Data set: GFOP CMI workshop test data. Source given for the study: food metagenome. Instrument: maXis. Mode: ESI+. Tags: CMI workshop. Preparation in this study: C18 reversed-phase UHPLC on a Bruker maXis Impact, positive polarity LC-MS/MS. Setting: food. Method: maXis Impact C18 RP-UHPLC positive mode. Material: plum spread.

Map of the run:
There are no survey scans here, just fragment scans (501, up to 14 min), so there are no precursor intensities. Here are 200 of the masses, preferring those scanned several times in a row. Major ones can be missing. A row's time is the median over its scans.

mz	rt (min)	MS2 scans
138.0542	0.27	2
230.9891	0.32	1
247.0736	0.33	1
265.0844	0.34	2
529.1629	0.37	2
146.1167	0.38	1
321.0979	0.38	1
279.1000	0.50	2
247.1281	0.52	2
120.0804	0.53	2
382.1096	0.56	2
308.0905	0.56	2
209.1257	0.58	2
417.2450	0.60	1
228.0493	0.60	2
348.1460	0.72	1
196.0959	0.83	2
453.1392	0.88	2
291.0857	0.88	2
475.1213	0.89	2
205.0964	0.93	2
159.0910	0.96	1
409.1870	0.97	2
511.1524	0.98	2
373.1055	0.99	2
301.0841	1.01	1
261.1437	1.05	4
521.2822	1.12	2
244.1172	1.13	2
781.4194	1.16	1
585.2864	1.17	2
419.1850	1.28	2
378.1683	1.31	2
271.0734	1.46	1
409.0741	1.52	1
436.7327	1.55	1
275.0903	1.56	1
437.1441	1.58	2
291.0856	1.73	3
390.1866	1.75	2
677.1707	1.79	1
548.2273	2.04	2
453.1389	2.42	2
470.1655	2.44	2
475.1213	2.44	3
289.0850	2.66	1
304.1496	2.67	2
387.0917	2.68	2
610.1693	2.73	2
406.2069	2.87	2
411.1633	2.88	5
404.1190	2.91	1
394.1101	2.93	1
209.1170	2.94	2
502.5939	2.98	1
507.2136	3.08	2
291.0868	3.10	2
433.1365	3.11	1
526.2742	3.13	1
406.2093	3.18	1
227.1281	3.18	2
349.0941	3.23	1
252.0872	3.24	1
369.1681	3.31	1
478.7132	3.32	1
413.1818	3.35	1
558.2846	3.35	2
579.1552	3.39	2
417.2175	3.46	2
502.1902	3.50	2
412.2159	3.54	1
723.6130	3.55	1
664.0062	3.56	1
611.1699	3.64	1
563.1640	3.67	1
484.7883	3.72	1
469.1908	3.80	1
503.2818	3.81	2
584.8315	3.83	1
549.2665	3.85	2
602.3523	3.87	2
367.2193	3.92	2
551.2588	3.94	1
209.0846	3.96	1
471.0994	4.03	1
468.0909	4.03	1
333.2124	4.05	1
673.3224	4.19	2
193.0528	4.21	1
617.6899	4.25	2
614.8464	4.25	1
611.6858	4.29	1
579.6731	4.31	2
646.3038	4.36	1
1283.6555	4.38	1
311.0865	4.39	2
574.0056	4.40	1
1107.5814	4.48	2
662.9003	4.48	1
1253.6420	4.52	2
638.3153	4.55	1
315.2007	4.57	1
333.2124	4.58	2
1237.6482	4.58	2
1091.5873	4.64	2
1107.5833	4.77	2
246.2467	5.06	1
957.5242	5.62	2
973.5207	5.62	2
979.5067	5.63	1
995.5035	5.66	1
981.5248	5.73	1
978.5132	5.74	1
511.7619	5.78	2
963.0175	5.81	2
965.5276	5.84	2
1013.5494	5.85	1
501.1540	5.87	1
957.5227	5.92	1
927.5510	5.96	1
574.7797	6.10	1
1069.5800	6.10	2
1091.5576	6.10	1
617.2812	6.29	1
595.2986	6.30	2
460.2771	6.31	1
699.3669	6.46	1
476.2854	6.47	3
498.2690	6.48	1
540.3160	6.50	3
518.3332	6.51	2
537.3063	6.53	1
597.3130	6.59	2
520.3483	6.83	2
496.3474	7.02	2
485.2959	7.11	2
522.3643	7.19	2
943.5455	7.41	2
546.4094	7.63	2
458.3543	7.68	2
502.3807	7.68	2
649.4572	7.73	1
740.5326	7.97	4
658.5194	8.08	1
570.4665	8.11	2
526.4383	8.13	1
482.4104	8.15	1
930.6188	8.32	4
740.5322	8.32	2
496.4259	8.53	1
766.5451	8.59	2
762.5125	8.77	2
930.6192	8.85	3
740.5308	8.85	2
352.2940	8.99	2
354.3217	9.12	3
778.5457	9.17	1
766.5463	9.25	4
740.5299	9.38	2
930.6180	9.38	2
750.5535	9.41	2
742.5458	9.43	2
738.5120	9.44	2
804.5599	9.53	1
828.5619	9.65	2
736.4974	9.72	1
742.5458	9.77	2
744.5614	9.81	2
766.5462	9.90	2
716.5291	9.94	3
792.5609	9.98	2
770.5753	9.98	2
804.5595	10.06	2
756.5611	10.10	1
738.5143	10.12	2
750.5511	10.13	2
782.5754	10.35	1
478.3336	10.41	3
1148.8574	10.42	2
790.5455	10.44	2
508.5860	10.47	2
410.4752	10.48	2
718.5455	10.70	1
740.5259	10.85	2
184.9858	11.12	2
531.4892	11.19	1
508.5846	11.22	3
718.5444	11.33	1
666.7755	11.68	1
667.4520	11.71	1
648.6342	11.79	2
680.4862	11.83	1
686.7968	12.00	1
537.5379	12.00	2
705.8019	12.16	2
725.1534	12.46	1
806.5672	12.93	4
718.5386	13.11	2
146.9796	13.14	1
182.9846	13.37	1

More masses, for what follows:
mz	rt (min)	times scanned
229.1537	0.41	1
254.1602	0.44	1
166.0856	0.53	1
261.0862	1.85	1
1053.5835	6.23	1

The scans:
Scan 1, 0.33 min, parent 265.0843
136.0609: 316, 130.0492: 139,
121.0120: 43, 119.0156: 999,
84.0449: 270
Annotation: [M+H]+ of C9H16N2O5S, probably Glutamyl-S-methylcysteine, CSCC(NC(=O)CCC(N)C(=O)O)C(=O)O. Likely class: Carboxylic acids and derivatives.
Peak assignments:
  m/z 84.0449 C4H6NO+
  m/z 119.0156 C4H7O2S+ from *C(CSC)C(=O)O
  m/z 121.0120 C3H5O5+
  m/z 130.0492 C5H8NO3+ from *C(=O)CCC(N)C(=O)O
  m/z 136.0609 C4H10NO4+
Candidates for C9H16N2O5S [M+H]+, with the chance of each:
  Glutamyl-S-methylcysteine, CSCC(NC(=O)CCC(N)C(=O)O)C(=O)O: 71%
  none of these: 29%

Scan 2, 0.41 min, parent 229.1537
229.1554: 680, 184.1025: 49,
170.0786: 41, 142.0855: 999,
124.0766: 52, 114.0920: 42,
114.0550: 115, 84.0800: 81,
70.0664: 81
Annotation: [M]+ of C11H21N2O3; best candidate, uncertain: Tmap, CC(C(=O)N1CCCC1C(=O)[O-])[N+](C)(C)C.
Peak assignments:
  m/z 84.0800 C5H10N+
  m/z 114.0550 C5H8NO2+
  m/z 114.0920 C6H12NO+
  m/z 124.0766 C7H10NO+
  m/z 142.0855 C7H12NO2+ (loss of C4H9NO)
  m/z 229.1554 precursor
Candidates, with the chance of each:
  Tmap, CC(C(=O)N1CCCC1C(=O)[O-])[N+](C)(C)C as [M]+: 67%
  C[N+](C)(C)CCC(=O)N1CCCC1C(=O)O as [M]+ (in silico): 3%
  none of these: 30%

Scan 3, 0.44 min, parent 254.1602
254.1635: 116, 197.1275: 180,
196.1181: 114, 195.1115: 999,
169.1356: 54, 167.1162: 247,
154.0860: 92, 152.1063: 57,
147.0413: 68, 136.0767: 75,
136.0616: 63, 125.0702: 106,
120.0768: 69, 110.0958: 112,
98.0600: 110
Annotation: Tentatively Verpacamide A, NC(N)=NCCCC1NC(=O)C2CCCN2C1=O or a related isomer (C11H19N5O2, [M+H]+).
Peak assignments:
  m/z 98.0600 C5H8NO+
  m/z 110.0958 C7H12N+
  m/z 120.0768 C3H10N3O2+
  m/z 125.0702 C6H9N2O+
  m/z 136.0616 C5H6N5+
  m/z 136.0767 C8H10NO+
  m/z 152.1063 C9H14NO+
  m/z 154.0860 C8H12NO2+
  m/z 195.1115 C10H15N2O2+ (loss of CH5N3)
  m/z 196.1181 C8H14N5O+ (loss of C3H6O)
  m/z 197.1275 C10H17N2O2+ (loss of CH3N3)

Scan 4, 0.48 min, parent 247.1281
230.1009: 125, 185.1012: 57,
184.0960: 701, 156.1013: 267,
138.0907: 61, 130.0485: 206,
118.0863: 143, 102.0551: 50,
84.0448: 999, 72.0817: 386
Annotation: [M+H]+ of C10H18N2O5; best candidate, uncertain: gamma-glutamylvaline, CC(C)C(NC(=O)CCC(N)C(=O)O)C(=O)O. Likely class: Carboxylic acids and derivatives.
Peak assignments:
  m/z 72.0817 C4H10N+
  m/z 84.0448 C4H6NO+
  m/z 102.0551 C4H8NO2+
  m/z 118.0863 C5H12NO2+
  m/z 130.0485 C5H8NO3+
  m/z 138.0907 C8H12NO+
  m/z 156.1013 C8H14NO2+ (loss of C2H5NO3)
  m/z 184.0960 C9H14NO3+ (loss of CH5NO2)
  m/z 230.1009 C10H16NO5+ (loss of NH3)
Candidates for C10H18N2O5 [M+H]+, with the chance of each:
  gamma-glutamylvaline, CC(C)C(NC(=O)CCC(N)C(=O)O)C(=O)O: 56%
  2-amino-5-[[(1S)-1-carboxybutyl]amino]-5-oxopentanoic acid, CCCC(NC(=O)CCC(N)C(=O)O)C(=O)O: 4%
  H-glu-val-oh, CC(C)C(NC(=O)C(N)CCC(=O)O)C(=O)O: 3%
  none of these: 37%

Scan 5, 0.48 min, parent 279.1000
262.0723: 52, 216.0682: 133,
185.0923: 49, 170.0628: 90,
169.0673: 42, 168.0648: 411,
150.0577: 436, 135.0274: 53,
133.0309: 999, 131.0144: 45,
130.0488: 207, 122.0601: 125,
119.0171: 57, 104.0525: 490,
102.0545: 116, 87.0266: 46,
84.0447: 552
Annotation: [M+H]+ of C10H18N2O5S. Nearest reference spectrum gamma-Glutamylmethionine, CSCCC(N=C(O)CCC(N)C(=O)O)C(=O)O; the fit is partial, so an isomer is as likely. Belongs to Organic acids and derivatives / Carboxylic acids and derivatives.
Peak assignments:
  m/z 84.0447 C4H6NO+
  m/z 87.0266 C4H7S+
  m/z 102.0545 C4H8NO2+
  m/z 104.0525 C4H10NS+
  m/z 122.0601 C7H8NO+
  m/z 130.0488 C5H8NO3+
  m/z 131.0144 C5H7O2S+
  m/z 133.0309 C5H9O2S+
  m/z 150.0577 C5H12NO2S+
  m/z 168.0648 C8H10NO3+
  m/z 170.0628 C8H12NOS+
  m/z 216.0682 C9H14NO3S+ (loss of CH5NO2)
  m/z 262.0723 C10H16NO5S+ (loss of NH3)

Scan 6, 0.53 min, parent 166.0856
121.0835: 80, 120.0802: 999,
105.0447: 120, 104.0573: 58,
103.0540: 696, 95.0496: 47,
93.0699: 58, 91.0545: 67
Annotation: Neutral formula C9H11NO2 ([M+H]+); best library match Phenylalanine, SMILES NC(Cc1ccccc1)C(=O)O. Belongs to Carboxylic acids and derivatives.
Peak assignments:
  m/z 91.0545 C7H7+ benzyl/tropylium
  m/z 93.0699 C7H9+ from *Cc1ccccc1
  m/z 95.0496 C6H7O+ (loss of C3H5NO)
  m/z 103.0540 C8H7+ (loss of CH5NO2)
  m/z 120.0802 C8H10N+ phenylalanine immonium

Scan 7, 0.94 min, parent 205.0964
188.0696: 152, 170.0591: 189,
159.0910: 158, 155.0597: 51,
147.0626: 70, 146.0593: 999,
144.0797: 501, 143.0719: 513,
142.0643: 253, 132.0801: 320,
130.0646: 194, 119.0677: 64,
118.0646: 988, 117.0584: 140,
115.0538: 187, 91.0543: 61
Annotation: Putatively Tryptophan (C11H12N2O2, [M+H]+): NC(Cc1c[nH]c2ccccc12)C(=O)O. Belongs to Indoles and derivatives.
Peak assignments:
  m/z 91.0543 C7H7+
  m/z 115.0538 C9H7+ (loss of C2H6N2O2)
  m/z 118.0646 C8H8N+ from *c1c[nH]c2ccccc12
  m/z 130.0646 C9H8N+ indolylmethyl (quinolinium)
  m/z 132.0801 C9H10N+ from *Cc1c[nH]c2ccccc12
  m/z 142.0643 C10H8N+ (loss of CH5NO2)
  m/z 144.0797 C10H10N+ (loss of CH3NO2)
  m/z 146.0593 C9H8NO+ (loss of C2H5NO)
  m/z 159.0910 C10H11N2+ tryptophan immonium
  m/z 170.0591 C11H8NO+ (loss of H2O + NH3)
  m/z 188.0696 C11H10NO2+ (loss of NH3)

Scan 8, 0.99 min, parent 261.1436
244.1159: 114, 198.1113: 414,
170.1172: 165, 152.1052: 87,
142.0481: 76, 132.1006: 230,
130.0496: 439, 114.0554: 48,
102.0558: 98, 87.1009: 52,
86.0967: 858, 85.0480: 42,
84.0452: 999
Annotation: Putatively gamma-Glutamylleucine (C11H20N2O5, [M+H]+): CC(C)CC(NC(=O)CCC(N)C(=O)O)C(=O)O Isomers are not excluded. (Carboxylic acids and derivatives).
Peak assignments:
  m/z 84.0452 C4H6NO+
  m/z 86.0967 C5H12N+
  m/z 130.0496 C5H8NO3+
  m/z 132.1006 C6H14NO2+
  m/z 142.0481 C6H8NO3+
  m/z 152.1052 C9H14NO+
  m/z 170.1172 C9H16NO2+ (loss of C2H5NO3)
  m/z 198.1113 C10H16NO3+ (loss of CH5NO2)
  m/z 244.1159 C11H18NO5+ (loss of NH3)

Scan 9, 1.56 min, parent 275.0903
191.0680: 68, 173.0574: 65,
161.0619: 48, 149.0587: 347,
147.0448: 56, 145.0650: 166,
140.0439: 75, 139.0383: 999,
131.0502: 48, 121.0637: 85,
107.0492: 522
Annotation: Neutral formula C15H14O5 ([M+H]+); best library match Afzelechin, SMILES Oc1ccc(C2Oc3cc(O)cc(O)c3CC2O)cc1. Belongs to Flavonoids.
Peak assignments:
  m/z 107.0492 C7H7O+ hydroxybenzyl
  m/z 121.0637 C8H9O+
  m/z 139.0383 C7H7O3+
  m/z 145.0650 C10H9O+
  m/z 147.0448 C9H7O2+
  m/z 149.0587 C9H9O2+

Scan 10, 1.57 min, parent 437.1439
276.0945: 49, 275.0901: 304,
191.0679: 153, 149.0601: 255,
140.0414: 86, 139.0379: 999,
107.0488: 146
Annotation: Level 2: C21H24O10 | [M+H]+ | OCC1OC(Oc2cc(O)c3c(c2)OC(c2ccc(O)cc2)C(O)C3)C(O)C(O)C1O Regioisomers cannot be ruled out by MS2. (Phenylpropanoids and polyketides > Flavonoids).
Peak assignments:
  m/z 107.0488 C7H7O+
  m/z 139.0379 C7H7O3+
  m/z 149.0601 C9H9O2+
  m/z 275.0901 C15H15O5+

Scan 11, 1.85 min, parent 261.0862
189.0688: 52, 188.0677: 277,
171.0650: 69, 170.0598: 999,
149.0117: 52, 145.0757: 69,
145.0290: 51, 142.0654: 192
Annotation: [M+H]+ of C13H12N2O4; best candidate, uncertain: O=C(O)C1Cc2c([nH]c3ccccc23)C(C(=O)O)N1.
Peak assignments:
  m/z 142.0654 C10H8N+
  m/z 145.0290 C9H5O2+
  m/z 145.0757 C9H9N2+
  m/z 170.0598 C11H8NO+ (loss of C2H5NO3)
Candidates for C13H12N2O4 [M+H]+, with the chance of each:
  O=C(O)C1Cc2c([nH]c3ccccc23)C(C(=O)O)N1: 59%
  none of these: 41%

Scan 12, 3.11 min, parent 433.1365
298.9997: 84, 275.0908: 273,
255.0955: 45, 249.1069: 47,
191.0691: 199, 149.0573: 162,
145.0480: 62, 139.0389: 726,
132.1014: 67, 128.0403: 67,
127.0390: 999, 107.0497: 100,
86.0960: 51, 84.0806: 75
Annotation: Tentatively Licoagroside B, Cc1occc(=O)c1OC1OC(COC(=O)CC(C)(O)CC(=O)O)C(O)C(O)C1O or a related isomer (C18H24O12, [M+H]+). This ion alone may not settle the call.
Peak assignments:
  m/z 107.0497 C7H7O+
  m/z 127.0390 C6H7O3+
  m/z 139.0389 C7H7O3+
  m/z 145.0480 C6H9O4+
  m/z 191.0691 C11H11O3+
  m/z 275.0908 C15H15O5+

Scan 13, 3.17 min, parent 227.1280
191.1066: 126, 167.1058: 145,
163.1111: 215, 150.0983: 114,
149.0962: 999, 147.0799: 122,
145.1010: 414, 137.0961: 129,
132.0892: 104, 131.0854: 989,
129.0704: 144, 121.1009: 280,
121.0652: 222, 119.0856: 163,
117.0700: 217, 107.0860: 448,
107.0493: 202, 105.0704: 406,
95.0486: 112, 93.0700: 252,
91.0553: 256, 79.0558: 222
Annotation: Putatively 12-hydroxyjasmonic acid (C12H18O4, [M+H]+): C(O)CC=CCC1C(=O)CCC1CC(=O)O. Class: Lipids and lipid-like molecules / Fatty Acyls.
Peak assignments:
  m/z 91.0553 C7H7+
  m/z 93.0700 C7H9+
  m/z 95.0486 C6H7O+
  m/z 105.0704 C8H9+
  m/z 107.0493 C7H7O+
  m/z 107.0860 C8H11+
  m/z 117.0700 C9H9+
  m/z 119.0856 C9H11+
  m/z 121.0652 C8H9O+
  m/z 121.1009 C9H13+
  m/z 129.0704 C10H9+
  m/z 131.0854 C10H11+
  m/z 137.0961 C9H13O+ (loss of C3H6O3)
  m/z 145.1010 C11H13+
  m/z 147.0799 C10H11O+
  m/z 149.0962 C10H13O+ (loss of C2H6O3)
  m/z 163.1111 C11H15O+ (loss of CH2O2 + H2O)
  m/z 167.1058 C10H15O2+ from *C1CCC(=O)C1CC=CCCO
  m/z 191.1066 C12H15O2+ (loss of 2 H2O)

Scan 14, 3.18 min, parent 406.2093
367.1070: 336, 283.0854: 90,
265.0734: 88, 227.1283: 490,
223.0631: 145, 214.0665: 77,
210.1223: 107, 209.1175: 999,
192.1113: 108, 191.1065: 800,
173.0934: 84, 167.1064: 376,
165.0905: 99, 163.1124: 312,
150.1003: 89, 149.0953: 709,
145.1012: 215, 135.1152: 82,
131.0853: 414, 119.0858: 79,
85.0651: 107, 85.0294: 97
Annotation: [M+NH4]+ of C18H28O9; probably 12:4+3O fatty acyl hexoside, O=C(O)CC1CCC(=O)C1CC=CCCOC1OC(CO)C(O)C(O)C1O or a near isomer. Likely class: Fatty Acyls.
Peak assignments:
  m/z 85.0294 C4H5O2+
  m/z 85.0651 C5H9O+
  m/z 119.0858 C9H11+
  m/z 131.0853 C10H11+
  m/z 135.1152 C10H15+
  m/z 145.1012 C11H13+
  m/z 149.0953 C10H13O+
  m/z 163.1124 C11H15O+
  m/z 165.0905 C10H13O2+
  m/z 167.1064 C10H15O2+
  m/z 191.1065 C12H15O2+
  m/z 209.1175 C12H17O3+
  m/z 227.1283 C12H19O4+
Candidates for C18H28O9 [M+NH4]+, with the chance of each:
  12:4+3O fatty acyl hexoside, O=C(O)CC1CCC(=O)C1CC=CCCOC1OC(CO)C(O)C(O)C1O: 11%
  CC=CC(CC1C(=O)CCC1CC(=O)O)OC1OC(CO)C(O)C(O)C1O: 6%
  beta-Glucopyranosyl-11-hydroxyjasmonic acid, CC(C=CCC1C(=O)CCC1CC(=O)O)OC1OC(CO)C(O)C(O)C1O: 4%
  O=C(O)CC1CCC(=O)C1CC=CCCOC1C(CO)OC(O)C(O)C1O: 3%
  none of these: 76%

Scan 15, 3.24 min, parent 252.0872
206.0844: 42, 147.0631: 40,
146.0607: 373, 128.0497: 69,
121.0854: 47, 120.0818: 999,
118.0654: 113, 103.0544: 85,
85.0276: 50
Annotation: [M+H]+ of C12H13NO5; best candidate, uncertain: n-carboxyacetyl-d-phenylalanine, O=C(O)CC(=O)NC(Cc1ccccc1)C(=O)O.
Peak assignments:
  m/z 85.0276 C4H5O2+
  m/z 103.0544 C8H7+
  m/z 118.0654 C8H8N+
  m/z 120.0818 C8H10N+
  m/z 128.0497 C9H6N+
  m/z 146.0607 C9H8NO+
Candidates for C12H13NO5 [M+H]+, with the chance of each:
  n-carboxyacetyl-d-phenylalanine, O=C(O)CC(=O)NC(Cc1ccccc1)C(=O)O: 52%
  none of these: 48%

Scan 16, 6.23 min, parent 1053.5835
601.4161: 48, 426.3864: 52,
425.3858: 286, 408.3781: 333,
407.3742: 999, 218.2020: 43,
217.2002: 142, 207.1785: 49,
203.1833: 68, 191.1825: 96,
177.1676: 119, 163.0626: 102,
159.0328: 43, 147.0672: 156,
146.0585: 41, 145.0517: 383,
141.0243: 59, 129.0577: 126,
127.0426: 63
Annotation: A weak lead: LPC 18:4, C26H46NO7P, [2M+Na]+. This ion alone may not settle the call.

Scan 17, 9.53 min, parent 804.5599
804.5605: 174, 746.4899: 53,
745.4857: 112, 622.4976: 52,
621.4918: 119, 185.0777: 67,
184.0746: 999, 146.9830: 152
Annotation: Lipid PC 38:7 (C46H78NO8P, [M+H]+); chains and positions are not fixed.
Peak assignments:
  m/z 146.9830 C4H4O4P+
  m/z 804.5605 precursor

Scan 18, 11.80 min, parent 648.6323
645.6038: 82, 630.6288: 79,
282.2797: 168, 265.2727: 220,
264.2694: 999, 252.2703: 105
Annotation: A weak lead: Cer 42:2;O2, C42H81NO3, [M+H]+.
Peak assignments:
  m/z 264.2694 C18H34N+
  m/z 282.2797 C18H36NO+

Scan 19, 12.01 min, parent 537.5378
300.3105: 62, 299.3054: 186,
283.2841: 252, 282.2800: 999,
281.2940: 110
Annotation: Tentatively N-[2-(hexadecanoylamino)ethyl]hexadecanamide, CCCCCCCCCCCCCCCC(=O)NCCNC(=O)CCCCCCCCCCCCCCC or a related isomer (C34H68N2O2, [M+H]+). Likely class: Fatty Acyls.
Peak assignments:
  m/z 281.2940 C18H37N2+
  m/z 282.2800 C18H36NO+
  m/z 299.3054 C18H39N2O+

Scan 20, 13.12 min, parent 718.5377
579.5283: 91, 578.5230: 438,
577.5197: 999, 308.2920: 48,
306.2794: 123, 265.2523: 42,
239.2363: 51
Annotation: [M+H]+ of PE 34:1, C39H76NO8P (rule-based lipid annotation). Only the total of carbons and double bonds is known.
Peak assignments:
  m/z 239.2363 C16H31O+
  m/z 265.2523 C18H33O+
  m/z 306.2794 C20H36NO+
  m/z 308.2920 C20H38NO+
  m/z 577.5197 C37H69O4+

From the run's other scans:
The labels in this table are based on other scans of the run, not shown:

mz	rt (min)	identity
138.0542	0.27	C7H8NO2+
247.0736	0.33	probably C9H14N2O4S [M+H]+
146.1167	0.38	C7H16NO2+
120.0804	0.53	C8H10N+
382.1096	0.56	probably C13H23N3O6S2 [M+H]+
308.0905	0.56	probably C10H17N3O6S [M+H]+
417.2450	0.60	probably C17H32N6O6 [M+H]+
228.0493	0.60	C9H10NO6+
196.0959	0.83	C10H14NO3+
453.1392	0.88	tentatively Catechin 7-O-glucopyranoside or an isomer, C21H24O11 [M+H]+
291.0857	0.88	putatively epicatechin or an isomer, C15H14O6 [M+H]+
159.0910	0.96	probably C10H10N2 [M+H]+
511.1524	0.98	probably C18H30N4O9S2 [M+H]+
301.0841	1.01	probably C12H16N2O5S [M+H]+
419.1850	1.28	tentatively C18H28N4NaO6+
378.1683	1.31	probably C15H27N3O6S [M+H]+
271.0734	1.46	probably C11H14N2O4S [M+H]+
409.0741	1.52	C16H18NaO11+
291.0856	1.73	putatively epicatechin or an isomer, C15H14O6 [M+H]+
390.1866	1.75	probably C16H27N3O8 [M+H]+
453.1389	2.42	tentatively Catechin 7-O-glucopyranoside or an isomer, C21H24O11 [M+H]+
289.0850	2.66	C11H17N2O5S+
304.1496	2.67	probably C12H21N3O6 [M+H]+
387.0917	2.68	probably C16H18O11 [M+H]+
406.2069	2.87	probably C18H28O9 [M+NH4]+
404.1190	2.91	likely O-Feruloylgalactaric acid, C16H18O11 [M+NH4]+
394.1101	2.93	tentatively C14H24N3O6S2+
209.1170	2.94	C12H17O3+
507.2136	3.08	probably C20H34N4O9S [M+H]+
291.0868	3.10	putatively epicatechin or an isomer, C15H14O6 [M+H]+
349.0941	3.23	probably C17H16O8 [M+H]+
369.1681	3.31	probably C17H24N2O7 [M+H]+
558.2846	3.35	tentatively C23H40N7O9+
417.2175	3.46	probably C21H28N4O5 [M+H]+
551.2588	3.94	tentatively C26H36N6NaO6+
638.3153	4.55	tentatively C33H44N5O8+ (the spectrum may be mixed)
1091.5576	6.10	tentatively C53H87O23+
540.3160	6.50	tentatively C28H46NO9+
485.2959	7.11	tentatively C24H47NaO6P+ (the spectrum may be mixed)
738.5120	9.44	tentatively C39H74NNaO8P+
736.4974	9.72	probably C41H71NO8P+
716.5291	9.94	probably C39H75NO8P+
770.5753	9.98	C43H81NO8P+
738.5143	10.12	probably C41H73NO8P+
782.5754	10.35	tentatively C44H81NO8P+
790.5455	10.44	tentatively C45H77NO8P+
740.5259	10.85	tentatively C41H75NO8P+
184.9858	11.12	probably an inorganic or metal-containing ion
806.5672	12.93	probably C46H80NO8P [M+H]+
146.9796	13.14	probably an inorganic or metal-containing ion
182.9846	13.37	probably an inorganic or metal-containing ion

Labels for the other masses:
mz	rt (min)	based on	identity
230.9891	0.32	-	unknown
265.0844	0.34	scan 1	likely Glutamyl-S-methylcysteine, C9H16N2O5S [M+H]+
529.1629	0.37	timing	probably [2M+H]+ of the molecule that gives 265.0844 (likely Glutamyl-S-methylcysteine)
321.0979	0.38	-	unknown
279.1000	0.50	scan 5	tentatively gamma-Glutamylmethionine or an isomer, C10H18N2O5S [M+H]+
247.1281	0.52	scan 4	tentatively gamma-glutamylvaline, C10H18N2O5 [M+H]+
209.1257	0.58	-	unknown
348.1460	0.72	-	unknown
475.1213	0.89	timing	probably [M+Na]+ of the molecule that gives 453.1392 (tentatively Catechin 7-O-glucopyranoside or an isomer)
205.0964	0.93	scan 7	putatively Tryptophan, C11H12N2O2 [M+H]+
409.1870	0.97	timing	probably [2M+H]+ of the molecule that gives 205.0964 (putatively Tryptophan)
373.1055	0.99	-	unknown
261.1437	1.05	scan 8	putatively gamma-Glutamylleucine or an isomer, C11H20N2O5 [M+H]+
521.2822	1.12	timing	probably [2M+H]+ of the molecule that gives 261.1437 (putatively gamma-Glutamylleucine or an isomer)
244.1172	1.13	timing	probably [M+H-NH3]+ of the molecule that gives 261.1437 (putatively gamma-Glutamylleucine or an isomer)
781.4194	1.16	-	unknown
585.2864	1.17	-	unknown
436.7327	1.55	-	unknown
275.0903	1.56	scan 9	putatively Afzelechin, C15H14O5 [M+H]+
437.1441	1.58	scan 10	putatively OCC1OC(Oc2cc(O)c3c(c2)OC(c2ccc(O)cc2)C(O)C3)C(O)C(O)C1O or an isomer, C21H24O10 [M+H]+
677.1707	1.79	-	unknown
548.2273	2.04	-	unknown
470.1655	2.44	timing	probably [M+NH4]+ of the molecule that gives 453.1389 (tentatively Catechin 7-O-glucopyranoside or an isomer)
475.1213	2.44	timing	probably [M+Na]+ of the molecule that gives 453.1389 (tentatively Catechin 7-O-glucopyranoside or an isomer)
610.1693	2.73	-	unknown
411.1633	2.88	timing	probably [M+Na]+ of the molecule that gives 406.2069 (C18H28O9)
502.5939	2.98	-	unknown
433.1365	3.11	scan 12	tentatively Licoagroside B or an isomer, C18H24O12 [M+H]+
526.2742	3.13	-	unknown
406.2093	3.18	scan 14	likely 12:4+3O fatty acyl hexoside or an isomer, C18H28O9 [M+NH4]+
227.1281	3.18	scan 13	putatively 12-hydroxyjasmonic acid, C12H18O4 [M+H]+
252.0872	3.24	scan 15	tentatively n-carboxyacetyl-d-phenylalanine, C12H13NO5 [M+H]+
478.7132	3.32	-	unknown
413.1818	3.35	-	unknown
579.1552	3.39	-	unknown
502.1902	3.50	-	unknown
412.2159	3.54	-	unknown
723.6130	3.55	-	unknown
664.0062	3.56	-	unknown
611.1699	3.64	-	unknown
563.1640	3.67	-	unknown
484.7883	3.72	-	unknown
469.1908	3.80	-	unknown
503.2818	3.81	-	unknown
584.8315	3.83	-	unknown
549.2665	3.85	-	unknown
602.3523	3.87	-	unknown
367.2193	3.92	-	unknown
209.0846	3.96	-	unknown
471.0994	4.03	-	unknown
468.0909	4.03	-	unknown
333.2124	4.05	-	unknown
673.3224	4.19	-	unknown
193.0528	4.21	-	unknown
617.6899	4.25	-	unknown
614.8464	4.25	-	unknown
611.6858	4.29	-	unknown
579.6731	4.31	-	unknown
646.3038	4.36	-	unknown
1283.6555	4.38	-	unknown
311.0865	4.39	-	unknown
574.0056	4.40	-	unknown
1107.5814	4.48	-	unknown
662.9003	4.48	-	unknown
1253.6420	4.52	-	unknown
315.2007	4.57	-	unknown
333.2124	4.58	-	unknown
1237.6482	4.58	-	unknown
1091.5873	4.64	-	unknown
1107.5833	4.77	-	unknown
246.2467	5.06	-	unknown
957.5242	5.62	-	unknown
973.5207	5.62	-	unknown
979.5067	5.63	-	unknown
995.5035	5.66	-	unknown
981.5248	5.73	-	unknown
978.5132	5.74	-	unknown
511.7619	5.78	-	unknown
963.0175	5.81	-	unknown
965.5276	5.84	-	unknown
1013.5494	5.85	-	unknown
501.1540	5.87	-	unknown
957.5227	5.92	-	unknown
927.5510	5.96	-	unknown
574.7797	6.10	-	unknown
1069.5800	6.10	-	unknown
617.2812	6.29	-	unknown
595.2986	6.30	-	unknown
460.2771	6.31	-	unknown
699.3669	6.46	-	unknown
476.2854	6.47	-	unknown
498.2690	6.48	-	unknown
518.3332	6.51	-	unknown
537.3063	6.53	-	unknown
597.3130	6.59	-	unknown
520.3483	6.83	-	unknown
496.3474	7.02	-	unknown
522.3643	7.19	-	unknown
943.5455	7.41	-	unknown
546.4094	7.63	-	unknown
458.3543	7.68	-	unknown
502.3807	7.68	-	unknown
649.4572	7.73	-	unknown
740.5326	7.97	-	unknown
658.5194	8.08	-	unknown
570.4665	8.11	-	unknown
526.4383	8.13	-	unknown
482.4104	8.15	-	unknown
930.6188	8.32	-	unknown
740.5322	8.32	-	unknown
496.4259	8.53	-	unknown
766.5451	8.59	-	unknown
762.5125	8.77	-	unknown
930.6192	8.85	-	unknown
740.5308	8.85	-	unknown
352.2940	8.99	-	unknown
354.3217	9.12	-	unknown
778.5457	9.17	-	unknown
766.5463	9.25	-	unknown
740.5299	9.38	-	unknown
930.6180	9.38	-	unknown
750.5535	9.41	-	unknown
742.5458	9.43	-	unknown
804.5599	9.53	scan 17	PC 38:7, C46H78NO8P [M+H]+
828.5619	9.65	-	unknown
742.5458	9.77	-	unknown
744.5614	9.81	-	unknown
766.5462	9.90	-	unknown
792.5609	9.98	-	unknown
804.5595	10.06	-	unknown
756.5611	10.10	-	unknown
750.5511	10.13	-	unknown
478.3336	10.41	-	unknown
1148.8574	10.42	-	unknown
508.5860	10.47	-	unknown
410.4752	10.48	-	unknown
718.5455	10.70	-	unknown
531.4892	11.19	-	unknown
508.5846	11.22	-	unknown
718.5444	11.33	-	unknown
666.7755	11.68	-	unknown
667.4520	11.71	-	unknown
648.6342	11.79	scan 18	tentatively Cer 42:2;O2, C42H81NO3 [M+H]+
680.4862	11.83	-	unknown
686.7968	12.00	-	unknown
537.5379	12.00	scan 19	tentatively N-[2-(hexadecanoylamino)ethyl]hexadecanamide or an isomer, C34H68N2O2 [M+H]+, usually a lab contaminant
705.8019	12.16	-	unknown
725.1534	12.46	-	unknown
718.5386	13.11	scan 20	PE 34:1, C39H76NO8P [M+H]+
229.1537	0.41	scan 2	tentatively Tmap, C11H21N2O3 [M]+
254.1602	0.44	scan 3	tentatively Verpacamide A or an isomer, C11H19N5O2 [M+H]+
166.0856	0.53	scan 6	putatively Phenylalanine, C9H11NO2 [M+H]+
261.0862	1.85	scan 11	tentatively O=C(O)C1Cc2c([nH]c3ccccc23)C(C(=O)O)N1, C13H12N2O4 [M+H]+
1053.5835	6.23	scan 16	tentatively LPC 18:4, C26H46NO7P [2M+Na]+

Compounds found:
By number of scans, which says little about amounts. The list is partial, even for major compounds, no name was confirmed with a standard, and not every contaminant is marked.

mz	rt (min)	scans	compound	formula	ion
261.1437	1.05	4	putatively gamma-Glutamylleucine or an isomer	C11H20N2O5	[M+H]+
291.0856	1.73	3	putatively epicatechin or an isomer	C15H14O6	[M+H]+
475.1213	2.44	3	tentatively Catechin 7-O-glucopyranoside or an isomer	C21H24O11	probably [M+Na]+
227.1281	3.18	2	putatively 12-hydroxyjasmonic acid	C12H18O4	[M+H]+
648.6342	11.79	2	tentatively Cer 42:2;O2	C42H81NO3	[M+H]+
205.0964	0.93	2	putatively Tryptophan	C11H12N2O2	[M+H]+
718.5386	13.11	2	PE 34:1	C39H76NO8P	[M+H]+
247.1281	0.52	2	tentatively gamma-glutamylvaline	C10H18N2O5	[M+H]+
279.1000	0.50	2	tentatively gamma-Glutamylmethionine or an isomer	C10H18N2O5S	[M+H]+
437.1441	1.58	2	putatively OCC1OC(Oc2cc(O)c3c(c2)OC(c2ccc(O)cc2)C(O)C3)C(O)C(O)C1O or an isomer	C21H24O10	[M+H]+
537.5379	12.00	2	tentatively N-[2-(hexadecanoylamino)ethyl]hexadecanamide or an isomer, usually a lab contaminant	C34H68N2O2	[M+H]+
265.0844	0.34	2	likely Glutamyl-S-methylcysteine	C9H16N2O5S	[M+H]+
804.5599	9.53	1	PC 38:7	C46H78NO8P	[M+H]+
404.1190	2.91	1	likely O-Feruloylgalactaric acid	C16H18O11	[M+NH4]+
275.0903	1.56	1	putatively Afzelechin	C15H14O5	[M+H]+
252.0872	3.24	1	tentatively n-carboxyacetyl-d-phenylalanine	C12H13NO5	[M+H]+
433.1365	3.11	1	tentatively Licoagroside B or an isomer	C18H24O12	[M+H]+
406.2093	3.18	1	likely 12:4+3O fatty acyl hexoside or an isomer	C18H28O9	[M+NH4]+
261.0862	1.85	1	tentatively O=C(O)C1Cc2c([nH]c3ccccc23)C(C(=O)O)N1	C13H12N2O4	[M+H]+
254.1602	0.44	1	tentatively Verpacamide A or an isomer	C11H19N5O2	[M+H]+
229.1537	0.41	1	tentatively Tmap	C11H21N2O3	[M]+
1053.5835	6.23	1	tentatively LPC 18:4	C26H46NO7P	[2M+Na]+
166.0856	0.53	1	putatively Phenylalanine	C9H11NO2	[M+H]+